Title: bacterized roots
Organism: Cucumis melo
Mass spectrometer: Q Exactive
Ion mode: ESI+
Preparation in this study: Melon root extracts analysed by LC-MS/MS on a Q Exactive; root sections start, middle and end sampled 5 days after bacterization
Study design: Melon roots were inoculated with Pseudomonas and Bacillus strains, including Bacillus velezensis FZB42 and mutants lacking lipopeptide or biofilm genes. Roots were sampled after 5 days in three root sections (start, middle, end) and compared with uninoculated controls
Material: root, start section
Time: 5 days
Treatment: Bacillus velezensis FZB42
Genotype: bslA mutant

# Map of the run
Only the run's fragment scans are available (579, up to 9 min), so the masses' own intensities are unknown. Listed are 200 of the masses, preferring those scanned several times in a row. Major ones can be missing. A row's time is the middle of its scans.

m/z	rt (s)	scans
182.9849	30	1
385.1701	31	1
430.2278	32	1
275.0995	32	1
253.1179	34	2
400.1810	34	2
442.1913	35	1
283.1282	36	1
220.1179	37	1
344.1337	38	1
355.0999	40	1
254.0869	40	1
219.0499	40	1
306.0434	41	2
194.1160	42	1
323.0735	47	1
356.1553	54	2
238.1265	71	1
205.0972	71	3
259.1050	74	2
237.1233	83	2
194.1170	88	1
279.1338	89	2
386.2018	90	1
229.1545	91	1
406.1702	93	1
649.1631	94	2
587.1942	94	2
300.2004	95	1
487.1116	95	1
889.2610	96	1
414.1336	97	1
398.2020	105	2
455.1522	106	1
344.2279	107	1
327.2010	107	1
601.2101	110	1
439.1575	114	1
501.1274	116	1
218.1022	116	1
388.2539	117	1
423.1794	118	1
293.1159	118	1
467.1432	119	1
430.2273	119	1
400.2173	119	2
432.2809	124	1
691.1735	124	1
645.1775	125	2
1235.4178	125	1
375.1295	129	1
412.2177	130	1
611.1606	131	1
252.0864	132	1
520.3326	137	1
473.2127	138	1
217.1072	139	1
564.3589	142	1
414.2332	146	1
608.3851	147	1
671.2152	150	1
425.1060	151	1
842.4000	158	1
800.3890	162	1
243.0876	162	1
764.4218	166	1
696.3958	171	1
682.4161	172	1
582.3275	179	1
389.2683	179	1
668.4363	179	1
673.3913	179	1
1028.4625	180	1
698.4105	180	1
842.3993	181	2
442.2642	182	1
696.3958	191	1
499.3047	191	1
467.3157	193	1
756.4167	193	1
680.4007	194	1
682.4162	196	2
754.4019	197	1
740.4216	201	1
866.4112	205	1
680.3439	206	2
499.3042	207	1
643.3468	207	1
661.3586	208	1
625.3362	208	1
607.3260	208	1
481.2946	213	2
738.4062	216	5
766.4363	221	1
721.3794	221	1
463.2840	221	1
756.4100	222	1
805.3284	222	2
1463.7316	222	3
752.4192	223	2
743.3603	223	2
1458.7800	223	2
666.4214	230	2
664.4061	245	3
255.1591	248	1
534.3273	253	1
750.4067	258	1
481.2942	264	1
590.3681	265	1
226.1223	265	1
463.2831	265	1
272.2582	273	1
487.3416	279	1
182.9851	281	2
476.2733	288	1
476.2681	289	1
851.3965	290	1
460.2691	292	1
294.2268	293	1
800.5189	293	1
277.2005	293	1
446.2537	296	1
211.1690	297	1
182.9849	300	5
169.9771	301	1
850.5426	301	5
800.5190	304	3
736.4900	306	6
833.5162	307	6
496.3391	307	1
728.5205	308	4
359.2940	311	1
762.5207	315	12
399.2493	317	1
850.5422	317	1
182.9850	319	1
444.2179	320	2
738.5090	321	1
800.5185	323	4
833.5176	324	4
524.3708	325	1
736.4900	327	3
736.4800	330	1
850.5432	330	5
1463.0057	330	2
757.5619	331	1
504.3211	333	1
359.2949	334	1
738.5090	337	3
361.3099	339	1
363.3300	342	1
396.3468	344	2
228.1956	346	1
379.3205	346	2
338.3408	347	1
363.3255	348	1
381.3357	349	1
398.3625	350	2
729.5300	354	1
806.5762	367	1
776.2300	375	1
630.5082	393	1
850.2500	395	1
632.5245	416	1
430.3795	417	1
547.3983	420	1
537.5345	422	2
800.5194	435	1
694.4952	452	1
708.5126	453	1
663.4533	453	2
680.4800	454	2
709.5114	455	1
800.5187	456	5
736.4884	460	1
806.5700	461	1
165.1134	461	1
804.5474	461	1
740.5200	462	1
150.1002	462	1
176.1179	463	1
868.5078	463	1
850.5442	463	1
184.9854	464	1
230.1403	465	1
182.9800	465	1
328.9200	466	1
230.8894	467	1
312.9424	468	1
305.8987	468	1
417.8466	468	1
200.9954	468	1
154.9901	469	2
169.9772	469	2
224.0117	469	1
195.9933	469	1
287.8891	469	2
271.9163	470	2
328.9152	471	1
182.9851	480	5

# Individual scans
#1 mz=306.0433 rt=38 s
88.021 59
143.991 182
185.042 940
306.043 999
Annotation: Likely CN(C)C(=S)SC1OC(CO)C(O)C(O)C1O (C9H17NO5S2, [M+Na]+). Estimated probability 0.75.
Chance of each structure for C9H17NO5S2 [M+Na]+: CN(C)C(=S)SC1OC(CO)C(O)C(O)C1O: 75%; not listed: 25%

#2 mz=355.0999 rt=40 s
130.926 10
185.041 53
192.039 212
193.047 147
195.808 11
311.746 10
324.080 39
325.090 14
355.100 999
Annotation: Tentatively Leonuriside A, COc1cc(O)cc(OC)c1OC1OC(CO)C(O)C(O)C1O or a related isomer (C14H20O9, [M+Na]+). Estimated probability 0.52. Class: Organooxygen compounds.
Chance of each structure for C14H20O9 [M+Na]+: Leonuriside A, COc1cc(O)cc(OC)c1OC1OC(CO)C(O)C(O)C1O: 32%; Koaburaside, COc1cc(OC2OC(CO)C(O)C(O)C2O)cc(OC)c1O: 16%; not listed: 52%

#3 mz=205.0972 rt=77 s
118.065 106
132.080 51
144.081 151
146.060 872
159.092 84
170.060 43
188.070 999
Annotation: [M+H]+, C11H12N2O2, c1cccc2c(CC(N)C(=O)O)c[nH]c12, Tryptophan [level 2] The spectrum does not separate it from O=C(O)CNCc1c[nH]c2ccccc12.

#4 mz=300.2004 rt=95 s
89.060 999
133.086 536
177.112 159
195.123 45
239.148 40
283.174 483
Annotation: Hexaethylene glycol, OCCOCCOCCOCCOCCOCCO; C12H26O7, [M+NH4]+. No standard was run. Estimated probability 0.95.
Chance of each structure for C12H26O7 [M+NH4]+: Hexaethylene glycol, OCCOCCOCCOCCOCCOCCO: 95%; not listed: 5%

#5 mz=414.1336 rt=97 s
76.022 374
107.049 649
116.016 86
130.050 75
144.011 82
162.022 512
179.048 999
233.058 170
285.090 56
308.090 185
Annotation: Tentatively S-(4-Hydroxybenzyl)glutathione, NC(CCC(=O)NC(CSCc1ccc(O)cc1)C(=O)NCC(=O)O)C(=O)O or a related isomer (C17H23N3O7S, [M+H]+). Estimated probability 0.65.
Chance of each structure for C17H23N3O7S [M+H]+: S-(4-Hydroxybenzyl)glutathione, NC(CCC(=O)NC(CSCc1ccc(O)cc1)C(=O)NCC(=O)O)C(=O)O: 17%; NC(CCC(=O)NC(CSCc1ccccc1O)C(=O)NCC(=O)O)C(=O)O: 3%; not listed: 80%

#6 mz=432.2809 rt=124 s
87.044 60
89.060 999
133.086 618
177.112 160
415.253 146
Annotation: Likely Nonaethylene glycol, OCCOCCOCCOCCOCCOCCOCCOCCOCCO (C18H38O10, [M+NH4]+). Estimated probability 0.88.
Chance of each structure for C18H38O10 [M+NH4]+: Nonaethylene glycol, OCCOCCOCCOCCOCCOCCOCCOCCOCCO: 88%; not listed: 12%

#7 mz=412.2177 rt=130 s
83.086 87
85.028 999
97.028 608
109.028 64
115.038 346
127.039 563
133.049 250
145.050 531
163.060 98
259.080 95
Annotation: Likely 3-Hexenylvicianoside, CCC=CCCOC1OC(COC2OCC(O)C(O)C2O)C(O)C(O)C1O or a close isomer (C17H30O10, [M+NH4]+). Estimated probability 0.74.
Chance of each structure for C17H30O10 [M+NH4]+: 3-Hexenylvicianoside, CCC=CCCOC1OC(COC2OCC(O)C(O)C2O)C(O)C(O)C1O: 40%; CCC=CCCOC1OC(COC2OC(CO)C(O)C2O)C(O)C(O)C1O: 9%; CCC=CCCOC1OC(COC2OCC(O)(CO)C2O)C(O)C(O)C1O: 4%; not listed: 47%

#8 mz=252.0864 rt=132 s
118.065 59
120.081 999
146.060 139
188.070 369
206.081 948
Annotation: Likely n-carboxyacetyl-d-phenylalanine, O=C(O)CC(=O)NC(Cc1ccccc1)C(=O)O (C12H13NO5, [M+H]+). Estimated probability 0.75.
Chance of each structure for C12H13NO5 [M+H]+: n-carboxyacetyl-d-phenylalanine, O=C(O)CC(=O)NC(Cc1ccccc1)C(=O)O: 75%; not listed: 25%

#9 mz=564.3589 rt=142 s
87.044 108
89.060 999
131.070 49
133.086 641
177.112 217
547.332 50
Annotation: [M+NH4]+, C24H50O13, C(COCCOCCOCCOCCOCCOCCO)OCCOCCOCCOCCOCCO, dodecaethylene glycol [level 2]

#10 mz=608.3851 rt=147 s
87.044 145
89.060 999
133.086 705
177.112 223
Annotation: Formula C26H54O14, ion [M+NH4]+. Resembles HO-PEG13-OH (OCCOCCOCCOCCOCCOCCOCCOCCOCCOCCOCCOCCOCCO) but not peak for peak; possibly an isomer.

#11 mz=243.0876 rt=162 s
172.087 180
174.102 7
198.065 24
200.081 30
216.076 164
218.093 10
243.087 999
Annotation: lumichrome, Cc1cc2nc3[nH]c(=O)[nH]c(=O)c3nc2cc1C; C12H10N4O2, [M+H]+. No standard was run. Estimated probability 0.95.
Chance of each structure for C12H10N4O2 [M+H]+: lumichrome, Cc1cc2nc3[nH]c(=O)[nH]c(=O)c3nc2cc1C: 95%; not listed: 5%

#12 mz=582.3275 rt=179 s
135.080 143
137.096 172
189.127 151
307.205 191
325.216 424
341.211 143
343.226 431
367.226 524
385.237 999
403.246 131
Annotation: Tentatively CC(=O)C1C(O)CC2(C)C3CC=C4C(CC(OC5OC(CO)C(O)C(O)C5O)C(=O)C4(C)C)C3(C)C(=O)CC12C or a related isomer (C30H44O10, [M+NH4]+). Estimated probability 0.51.
Chance of each structure for C30H44O10 [M+NH4]+: CC(=O)C1C(O)CC2(C)C3CC=C4C(CC(OC5OC(CO)C(O)C(O)C5O)C(=O)C4(C)C)C3(C)C(=O)CC12C: 39%; not listed: 61%

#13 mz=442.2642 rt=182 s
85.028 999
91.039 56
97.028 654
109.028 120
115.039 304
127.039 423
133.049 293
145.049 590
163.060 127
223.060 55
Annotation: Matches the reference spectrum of 2-octoxy-6-[[(2S,3R,4S,5R)-3,4,5-trihydroxyoxan-2-yl]oxymethyl]oxane-3,4,5-triol. Formula C19H36O10, ion [M+NH4]+, structure CCCCCCCCOC1OC(COC2OCC(O)C(O)C2O)C(O)C(O)C1O. A positional isomer or stereoisomer could give the same spectrum.

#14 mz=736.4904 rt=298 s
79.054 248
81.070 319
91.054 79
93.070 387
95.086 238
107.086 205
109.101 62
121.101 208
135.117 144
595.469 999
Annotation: Fragments are those of a phosphatidylethanolamine. Mass fits PE 36:6, C41H70NO8P, as [M+H]+.

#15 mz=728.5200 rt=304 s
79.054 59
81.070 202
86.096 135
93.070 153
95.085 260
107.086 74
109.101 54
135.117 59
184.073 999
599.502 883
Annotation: Fragments are those of a phosphatidylcholine. Mass fits PC 32:3, C40H74NO8P, as [M+H]+.

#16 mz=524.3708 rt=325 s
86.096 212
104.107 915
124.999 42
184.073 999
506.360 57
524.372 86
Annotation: Level 3: LPC 18:0 | C26H54NO7P | [M+H]+.

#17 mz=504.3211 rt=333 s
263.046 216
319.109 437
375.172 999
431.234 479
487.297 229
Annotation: [M+NH4]+ of C29H43O4P; best candidate, uncertain: CC(C)(C)c1cc2c(c(C(C)(C)C)c1)OP(=O)(O)Oc1c(cc(C(C)(C)C)cc1C(C)(C)C)C2. Estimated probability 0.63.
Chance of each structure for C29H43O4P [M+NH4]+: CC(C)(C)c1cc2c(c(C(C)(C)C)c1)OP(=O)(O)Oc1c(cc(C(C)(C)C)cc1C(C)(C)C)C2: 63%; not listed: 37%

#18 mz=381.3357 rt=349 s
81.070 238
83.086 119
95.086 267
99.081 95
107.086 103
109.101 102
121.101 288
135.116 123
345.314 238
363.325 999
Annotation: A weak lead: FA 24:1;O2, C24H46O4, [M+H-H2O]+. Estimated probability 0.66.

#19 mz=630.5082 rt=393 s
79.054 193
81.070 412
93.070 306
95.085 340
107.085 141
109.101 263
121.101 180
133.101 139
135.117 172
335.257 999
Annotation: [M+NH4]+ of DG 18:3_18:3, C39H64O5 (rule-based lipid annotation). Chain lengths come from the fragments; sn-positions and double-bond positions are open.

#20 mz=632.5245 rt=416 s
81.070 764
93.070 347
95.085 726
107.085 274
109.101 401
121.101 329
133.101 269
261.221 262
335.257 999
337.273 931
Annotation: Lipid: DG 18:2_18:3 (C39H66O5, [M+NH4]+).

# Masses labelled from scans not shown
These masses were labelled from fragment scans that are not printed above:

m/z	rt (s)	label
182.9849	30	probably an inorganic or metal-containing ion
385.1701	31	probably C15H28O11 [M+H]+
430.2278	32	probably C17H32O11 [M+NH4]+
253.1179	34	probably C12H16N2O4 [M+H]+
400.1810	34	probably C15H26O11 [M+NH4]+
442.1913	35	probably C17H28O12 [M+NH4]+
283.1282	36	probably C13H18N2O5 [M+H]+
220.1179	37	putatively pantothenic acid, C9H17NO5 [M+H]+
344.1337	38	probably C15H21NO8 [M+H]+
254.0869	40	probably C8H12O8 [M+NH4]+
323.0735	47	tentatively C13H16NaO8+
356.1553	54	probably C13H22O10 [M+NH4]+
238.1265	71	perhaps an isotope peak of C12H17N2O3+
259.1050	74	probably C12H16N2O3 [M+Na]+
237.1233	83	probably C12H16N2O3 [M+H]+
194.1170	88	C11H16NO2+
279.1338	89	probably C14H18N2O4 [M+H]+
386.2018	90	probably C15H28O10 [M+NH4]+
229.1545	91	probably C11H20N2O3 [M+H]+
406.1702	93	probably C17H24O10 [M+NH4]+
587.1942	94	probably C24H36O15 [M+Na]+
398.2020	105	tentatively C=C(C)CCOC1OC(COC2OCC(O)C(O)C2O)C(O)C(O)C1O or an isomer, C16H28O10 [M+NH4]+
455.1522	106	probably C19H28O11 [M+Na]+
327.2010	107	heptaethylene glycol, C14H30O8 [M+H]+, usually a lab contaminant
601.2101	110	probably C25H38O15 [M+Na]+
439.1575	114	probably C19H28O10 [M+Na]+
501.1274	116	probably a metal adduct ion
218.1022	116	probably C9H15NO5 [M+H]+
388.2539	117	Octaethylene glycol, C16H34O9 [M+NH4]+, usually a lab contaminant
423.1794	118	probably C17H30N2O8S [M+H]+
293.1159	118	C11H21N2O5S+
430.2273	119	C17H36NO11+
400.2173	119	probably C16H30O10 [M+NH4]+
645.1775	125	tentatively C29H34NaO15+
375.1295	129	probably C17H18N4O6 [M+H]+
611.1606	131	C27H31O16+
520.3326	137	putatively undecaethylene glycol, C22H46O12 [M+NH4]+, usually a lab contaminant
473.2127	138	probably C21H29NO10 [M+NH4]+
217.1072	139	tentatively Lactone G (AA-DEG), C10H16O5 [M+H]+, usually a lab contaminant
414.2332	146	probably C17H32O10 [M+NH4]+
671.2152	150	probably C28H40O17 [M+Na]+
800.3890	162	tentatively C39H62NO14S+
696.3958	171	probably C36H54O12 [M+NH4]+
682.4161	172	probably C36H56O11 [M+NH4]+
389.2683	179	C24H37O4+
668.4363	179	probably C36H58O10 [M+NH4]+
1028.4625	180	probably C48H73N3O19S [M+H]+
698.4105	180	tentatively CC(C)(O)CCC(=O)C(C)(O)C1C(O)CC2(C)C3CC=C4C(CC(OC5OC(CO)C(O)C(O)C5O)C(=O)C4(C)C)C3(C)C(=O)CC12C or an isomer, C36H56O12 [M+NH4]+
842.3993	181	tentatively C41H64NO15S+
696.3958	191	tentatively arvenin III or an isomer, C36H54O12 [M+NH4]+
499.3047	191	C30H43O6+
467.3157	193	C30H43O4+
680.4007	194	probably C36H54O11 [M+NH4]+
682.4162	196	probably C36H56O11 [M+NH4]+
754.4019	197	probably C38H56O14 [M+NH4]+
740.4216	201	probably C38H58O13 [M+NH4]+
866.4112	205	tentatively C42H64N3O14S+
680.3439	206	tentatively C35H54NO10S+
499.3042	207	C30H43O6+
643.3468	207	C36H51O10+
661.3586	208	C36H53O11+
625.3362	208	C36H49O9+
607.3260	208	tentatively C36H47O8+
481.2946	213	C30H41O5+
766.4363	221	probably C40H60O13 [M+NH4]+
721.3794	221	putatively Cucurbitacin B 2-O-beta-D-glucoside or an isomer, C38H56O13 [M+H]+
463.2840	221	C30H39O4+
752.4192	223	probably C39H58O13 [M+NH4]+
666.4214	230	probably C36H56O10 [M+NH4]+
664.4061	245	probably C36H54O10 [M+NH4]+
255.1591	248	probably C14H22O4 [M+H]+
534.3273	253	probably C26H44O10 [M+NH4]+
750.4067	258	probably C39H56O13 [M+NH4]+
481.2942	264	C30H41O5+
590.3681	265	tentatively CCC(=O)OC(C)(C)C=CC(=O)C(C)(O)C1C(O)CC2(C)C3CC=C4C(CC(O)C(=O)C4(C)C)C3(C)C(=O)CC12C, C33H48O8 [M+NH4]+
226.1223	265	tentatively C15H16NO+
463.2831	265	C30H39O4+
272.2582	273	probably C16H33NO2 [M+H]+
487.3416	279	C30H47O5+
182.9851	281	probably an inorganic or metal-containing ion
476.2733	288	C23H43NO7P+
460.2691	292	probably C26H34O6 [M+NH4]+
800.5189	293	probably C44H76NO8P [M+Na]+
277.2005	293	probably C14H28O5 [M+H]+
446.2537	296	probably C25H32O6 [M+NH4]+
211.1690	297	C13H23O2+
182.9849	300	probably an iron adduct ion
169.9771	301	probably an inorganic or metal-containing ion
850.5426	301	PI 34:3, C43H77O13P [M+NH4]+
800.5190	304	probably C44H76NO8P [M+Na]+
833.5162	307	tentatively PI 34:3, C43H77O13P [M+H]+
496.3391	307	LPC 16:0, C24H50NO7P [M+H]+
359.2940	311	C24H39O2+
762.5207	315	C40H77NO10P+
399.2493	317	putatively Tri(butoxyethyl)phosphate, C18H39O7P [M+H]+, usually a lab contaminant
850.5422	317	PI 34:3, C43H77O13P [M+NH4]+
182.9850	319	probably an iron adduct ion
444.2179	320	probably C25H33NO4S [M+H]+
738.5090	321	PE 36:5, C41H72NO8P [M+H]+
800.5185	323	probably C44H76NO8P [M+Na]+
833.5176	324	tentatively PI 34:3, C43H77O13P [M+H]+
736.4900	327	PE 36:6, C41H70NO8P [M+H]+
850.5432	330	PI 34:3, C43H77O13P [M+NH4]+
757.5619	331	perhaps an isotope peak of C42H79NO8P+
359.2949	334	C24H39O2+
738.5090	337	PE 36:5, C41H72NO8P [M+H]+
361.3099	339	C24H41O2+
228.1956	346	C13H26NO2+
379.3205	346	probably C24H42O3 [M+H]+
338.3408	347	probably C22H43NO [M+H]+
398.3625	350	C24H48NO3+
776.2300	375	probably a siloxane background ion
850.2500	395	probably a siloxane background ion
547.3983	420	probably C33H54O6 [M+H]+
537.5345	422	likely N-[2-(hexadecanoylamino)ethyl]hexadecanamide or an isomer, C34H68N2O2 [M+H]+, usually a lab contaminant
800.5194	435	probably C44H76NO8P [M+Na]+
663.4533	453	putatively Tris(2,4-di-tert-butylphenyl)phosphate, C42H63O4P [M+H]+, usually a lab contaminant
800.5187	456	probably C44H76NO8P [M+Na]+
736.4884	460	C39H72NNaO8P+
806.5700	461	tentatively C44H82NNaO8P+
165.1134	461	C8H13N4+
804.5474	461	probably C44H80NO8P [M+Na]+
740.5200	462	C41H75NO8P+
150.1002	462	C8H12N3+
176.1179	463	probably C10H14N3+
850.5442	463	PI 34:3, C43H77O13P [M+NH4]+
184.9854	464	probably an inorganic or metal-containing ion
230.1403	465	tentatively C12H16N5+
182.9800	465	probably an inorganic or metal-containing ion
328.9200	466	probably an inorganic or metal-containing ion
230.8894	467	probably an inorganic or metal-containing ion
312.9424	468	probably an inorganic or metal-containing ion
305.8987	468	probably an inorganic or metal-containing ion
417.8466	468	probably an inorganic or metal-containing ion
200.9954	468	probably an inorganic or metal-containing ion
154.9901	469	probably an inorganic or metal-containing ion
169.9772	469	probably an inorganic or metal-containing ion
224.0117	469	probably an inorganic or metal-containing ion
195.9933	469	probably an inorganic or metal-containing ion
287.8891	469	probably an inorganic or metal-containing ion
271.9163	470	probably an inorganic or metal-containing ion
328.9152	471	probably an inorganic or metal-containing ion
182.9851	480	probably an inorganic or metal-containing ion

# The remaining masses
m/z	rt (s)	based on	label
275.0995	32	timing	probably [M+Na]+ of the molecule that gives 253.1179 (C12H16N2O4)
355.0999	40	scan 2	tentatively Leonuriside A or an isomer, C14H20O9 [M+Na]+
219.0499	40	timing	probably [M+H-H2O]+ of the molecule that gives 254.0869 (C8H12O8)
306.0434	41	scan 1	likely CN(C)C(=S)SC1OC(CO)C(O)C(O)C1O, C9H17NO5S2 [M+Na]+
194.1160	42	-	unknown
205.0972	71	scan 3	putatively Tryptophan or an isomer, C11H12N2O2 [M+H]+
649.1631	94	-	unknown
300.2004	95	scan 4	Hexaethylene glycol, C12H26O7 [M+NH4]+, usually a lab contaminant
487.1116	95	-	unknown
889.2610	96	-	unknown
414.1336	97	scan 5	tentatively S-(4-Hydroxybenzyl)glutathione or an isomer, C17H23N3O7S [M+H]+
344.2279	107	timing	probably [M+NH4]+ of the molecule that gives 327.2010 (heptaethylene glycol), usually a lab contaminant
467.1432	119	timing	probably [M+2Na-H]+ of the molecule that gives 423.1794 (C17H30N2O8S)
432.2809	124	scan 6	likely Nonaethylene glycol, C18H38O10 [M+NH4]+, usually a lab contaminant
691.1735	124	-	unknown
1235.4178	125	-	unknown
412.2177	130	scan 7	likely 3-Hexenylvicianoside or an isomer, C17H30O10 [M+NH4]+
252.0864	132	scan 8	likely n-carboxyacetyl-d-phenylalanine, C12H13NO5 [M+H]+
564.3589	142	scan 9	putatively dodecaethylene glycol, C24H50O13 [M+NH4]+, usually a lab contaminant
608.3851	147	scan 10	tentatively HO-PEG13-OH or an isomer, C26H54O14 [M+NH4]+, usually a lab contaminant
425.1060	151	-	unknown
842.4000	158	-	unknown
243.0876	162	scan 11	lumichrome, C12H10N4O2 [M+H]+
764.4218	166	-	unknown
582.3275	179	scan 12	tentatively CC(=O)C1C(O)CC2(C)C3CC=C4C(CC(OC5OC(CO)C(O)C(O)C5O)C(=O)C4(C)C)C3(C)C(=O)CC12C or an isomer, C30H44O10 [M+NH4]+
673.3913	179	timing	probably [M+Na]+ of the molecule that gives 668.4363 (C36H58O10)
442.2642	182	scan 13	putatively 2-octoxy-6-[[(2S,3R,4S,5R)-3,4,5-trihydroxyoxan-2-yl]oxymethyl]oxane-3,4,5-triol or an isomer, C19H36O10 [M+NH4]+
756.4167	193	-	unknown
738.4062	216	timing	probably [M+NH4]+ of the molecule that gives 721.3794 (putatively Cucurbitacin B 2-O-beta-D-glucoside or an isomer)
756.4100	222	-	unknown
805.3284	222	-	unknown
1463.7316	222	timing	probably [2M+Na]+ of the molecule that gives 721.3794 (putatively Cucurbitacin B 2-O-beta-D-glucoside or an isomer)
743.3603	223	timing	probably [M+Na]+ of the molecule that gives 721.3794 (putatively Cucurbitacin B 2-O-beta-D-glucoside or an isomer)
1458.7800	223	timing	probably [2M+NH4]+ of the molecule that gives 721.3794 (putatively Cucurbitacin B 2-O-beta-D-glucoside or an isomer)
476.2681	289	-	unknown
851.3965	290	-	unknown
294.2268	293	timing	probably [M+NH4]+ of the molecule that gives 277.2005 (C14H28O5)
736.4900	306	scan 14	PE 36:6, C41H70NO8P [M+H]+
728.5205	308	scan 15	PC 32:3, C40H74NO8P [M+H]+
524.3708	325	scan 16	LPC 18:0, C26H54NO7P [M+H]+
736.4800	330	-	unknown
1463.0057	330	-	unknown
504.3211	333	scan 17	tentatively CC(C)(C)c1cc2c(c(C(C)(C)C)c1)OP(=O)(O)Oc1c(cc(C(C)(C)C)cc1C(C)(C)C)C2, C29H43O4P [M+NH4]+, usually a lab contaminant
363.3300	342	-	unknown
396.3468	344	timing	probably [M+NH4]+ of the molecule that gives 379.3205 (C24H42O3)
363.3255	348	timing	probably [M+H-2H2O]+ of the molecule that gives 381.3357 (tentatively FA 24:1;O2)
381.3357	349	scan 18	tentatively FA 24:1;O2, C24H46O4 [M+H-H2O]+
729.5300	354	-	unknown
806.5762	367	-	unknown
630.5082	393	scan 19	DG 18:3_18:3, C39H64O5 [M+NH4]+
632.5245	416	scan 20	DG 18:2_18:3, C39H66O5 [M+NH4]+
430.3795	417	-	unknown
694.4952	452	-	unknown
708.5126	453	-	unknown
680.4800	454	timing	probably [M+NH4]+ of the molecule that gives 663.4533 (putatively Tris(2,4-di-tert-butylphenyl)phosphate), usually a lab contaminant
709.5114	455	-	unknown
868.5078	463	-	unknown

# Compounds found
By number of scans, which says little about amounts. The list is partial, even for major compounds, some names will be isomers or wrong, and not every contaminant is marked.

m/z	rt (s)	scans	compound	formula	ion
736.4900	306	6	PE 36:6	C41H70NO8P	[M+H]+
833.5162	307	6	tentatively PI 34:3	C43H77O13P	[M+H]+
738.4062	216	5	putatively Cucurbitacin B 2-O-beta-D-glucoside or an isomer	C38H56O13	probably [M+NH4]+
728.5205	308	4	PC 32:3	C40H74NO8P	[M+H]+
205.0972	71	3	putatively Tryptophan or an isomer	C11H12N2O2	[M+H]+
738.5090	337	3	PE 36:5	C41H72NO8P	[M+H]+
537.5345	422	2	likely N-[2-(hexadecanoylamino)ethyl]hexadecanamide or an isomer, usually a lab contaminant	C34H68N2O2	[M+H]+
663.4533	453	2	putatively Tris(2,4-di-tert-butylphenyl)phosphate, usually a lab contaminant	C42H63O4P	[M+H]+
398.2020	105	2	tentatively C=C(C)CCOC1OC(COC2OCC(O)C(O)C2O)C(O)C(O)C1O or an isomer	C16H28O10	[M+NH4]+
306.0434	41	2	likely CN(C)C(=S)SC1OC(CO)C(O)C(O)C1O	C9H17NO5S2	[M+Na]+
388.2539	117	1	Octaethylene glycol, usually a lab contaminant	C16H34O9	[M+NH4]+
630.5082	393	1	DG 18:3_18:3	C39H64O5	[M+NH4]+
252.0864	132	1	likely n-carboxyacetyl-d-phenylalanine	C12H13NO5	[M+H]+
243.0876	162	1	lumichrome	C12H10N4O2	[M+H]+
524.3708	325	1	LPC 18:0	C26H54NO7P	[M+H]+
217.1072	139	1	tentatively Lactone G (AA-DEG), usually a lab contaminant	C10H16O5	[M+H]+
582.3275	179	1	tentatively CC(=O)C1C(O)CC2(C)C3CC=C4C(CC(OC5OC(CO)C(O)C(O)C5O)C(=O)C4(C)C)C3(C)C(=O)CC12C or an isomer	C30H44O10	[M+NH4]+
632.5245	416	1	DG 18:2_18:3	C39H66O5	[M+NH4]+
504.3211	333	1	tentatively CC(C)(C)c1cc2c(c(C(C)(C)C)c1)OP(=O)(O)Oc1c(cc(C(C)(C)C)cc1C(C)(C)C)C2, usually a lab contaminant	C29H43O4P	[M+NH4]+
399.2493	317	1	putatively Tri(butoxyethyl)phosphate, usually a lab contaminant	C18H39O7P	[M+H]+
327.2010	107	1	heptaethylene glycol, usually a lab contaminant	C14H30O8	[M+H]+
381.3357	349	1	tentatively FA 24:1;O2	C24H46O4	[M+H-H2O]+
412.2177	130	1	likely 3-Hexenylvicianoside or an isomer	C17H30O10	[M+NH4]+
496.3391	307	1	LPC 16:0	C24H50NO7P	[M+H]+
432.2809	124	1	likely Nonaethylene glycol, usually a lab contaminant	C18H38O10	[M+NH4]+
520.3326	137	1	putatively undecaethylene glycol, usually a lab contaminant	C22H46O12	[M+NH4]+
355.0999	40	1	tentatively Leonuriside A or an isomer	C14H20O9	[M+Na]+
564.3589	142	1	putatively dodecaethylene glycol, usually a lab contaminant	C24H50O13	[M+NH4]+
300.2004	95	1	Hexaethylene glycol, usually a lab contaminant	C12H26O7	[M+NH4]+
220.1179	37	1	putatively pantothenic acid	C9H17NO5	[M+H]+
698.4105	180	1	tentatively CC(C)(O)CCC(=O)C(C)(O)C1C(O)CC2(C)C3CC=C4C(CC(OC5OC(CO)C(O)C(O)C5O)C(=O)C4(C)C)C3(C)C(=O)CC12C or an isomer	C36H56O12	[M+NH4]+
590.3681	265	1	tentatively CCC(=O)OC(C)(C)C=CC(=O)C(C)(O)C1C(O)CC2(C)C3CC=C4C(CC(O)C(=O)C4(C)C)C3(C)C(=O)CC12C	C33H48O8	[M+NH4]+
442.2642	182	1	putatively 2-octoxy-6-[[(2S,3R,4S,5R)-3,4,5-trihydroxyoxan-2-yl]oxymethyl]oxane-3,4,5-triol or an isomer	C19H36O10	[M+NH4]+
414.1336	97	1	tentatively S-(4-Hydroxybenzyl)glutathione or an isomer	C17H23N3O7S	[M+H]+
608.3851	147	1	tentatively HO-PEG13-OH or an isomer, usually a lab contaminant	C26H54O14	[M+NH4]+
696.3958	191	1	tentatively arvenin III or an isomer	C36H54O12	[M+NH4]+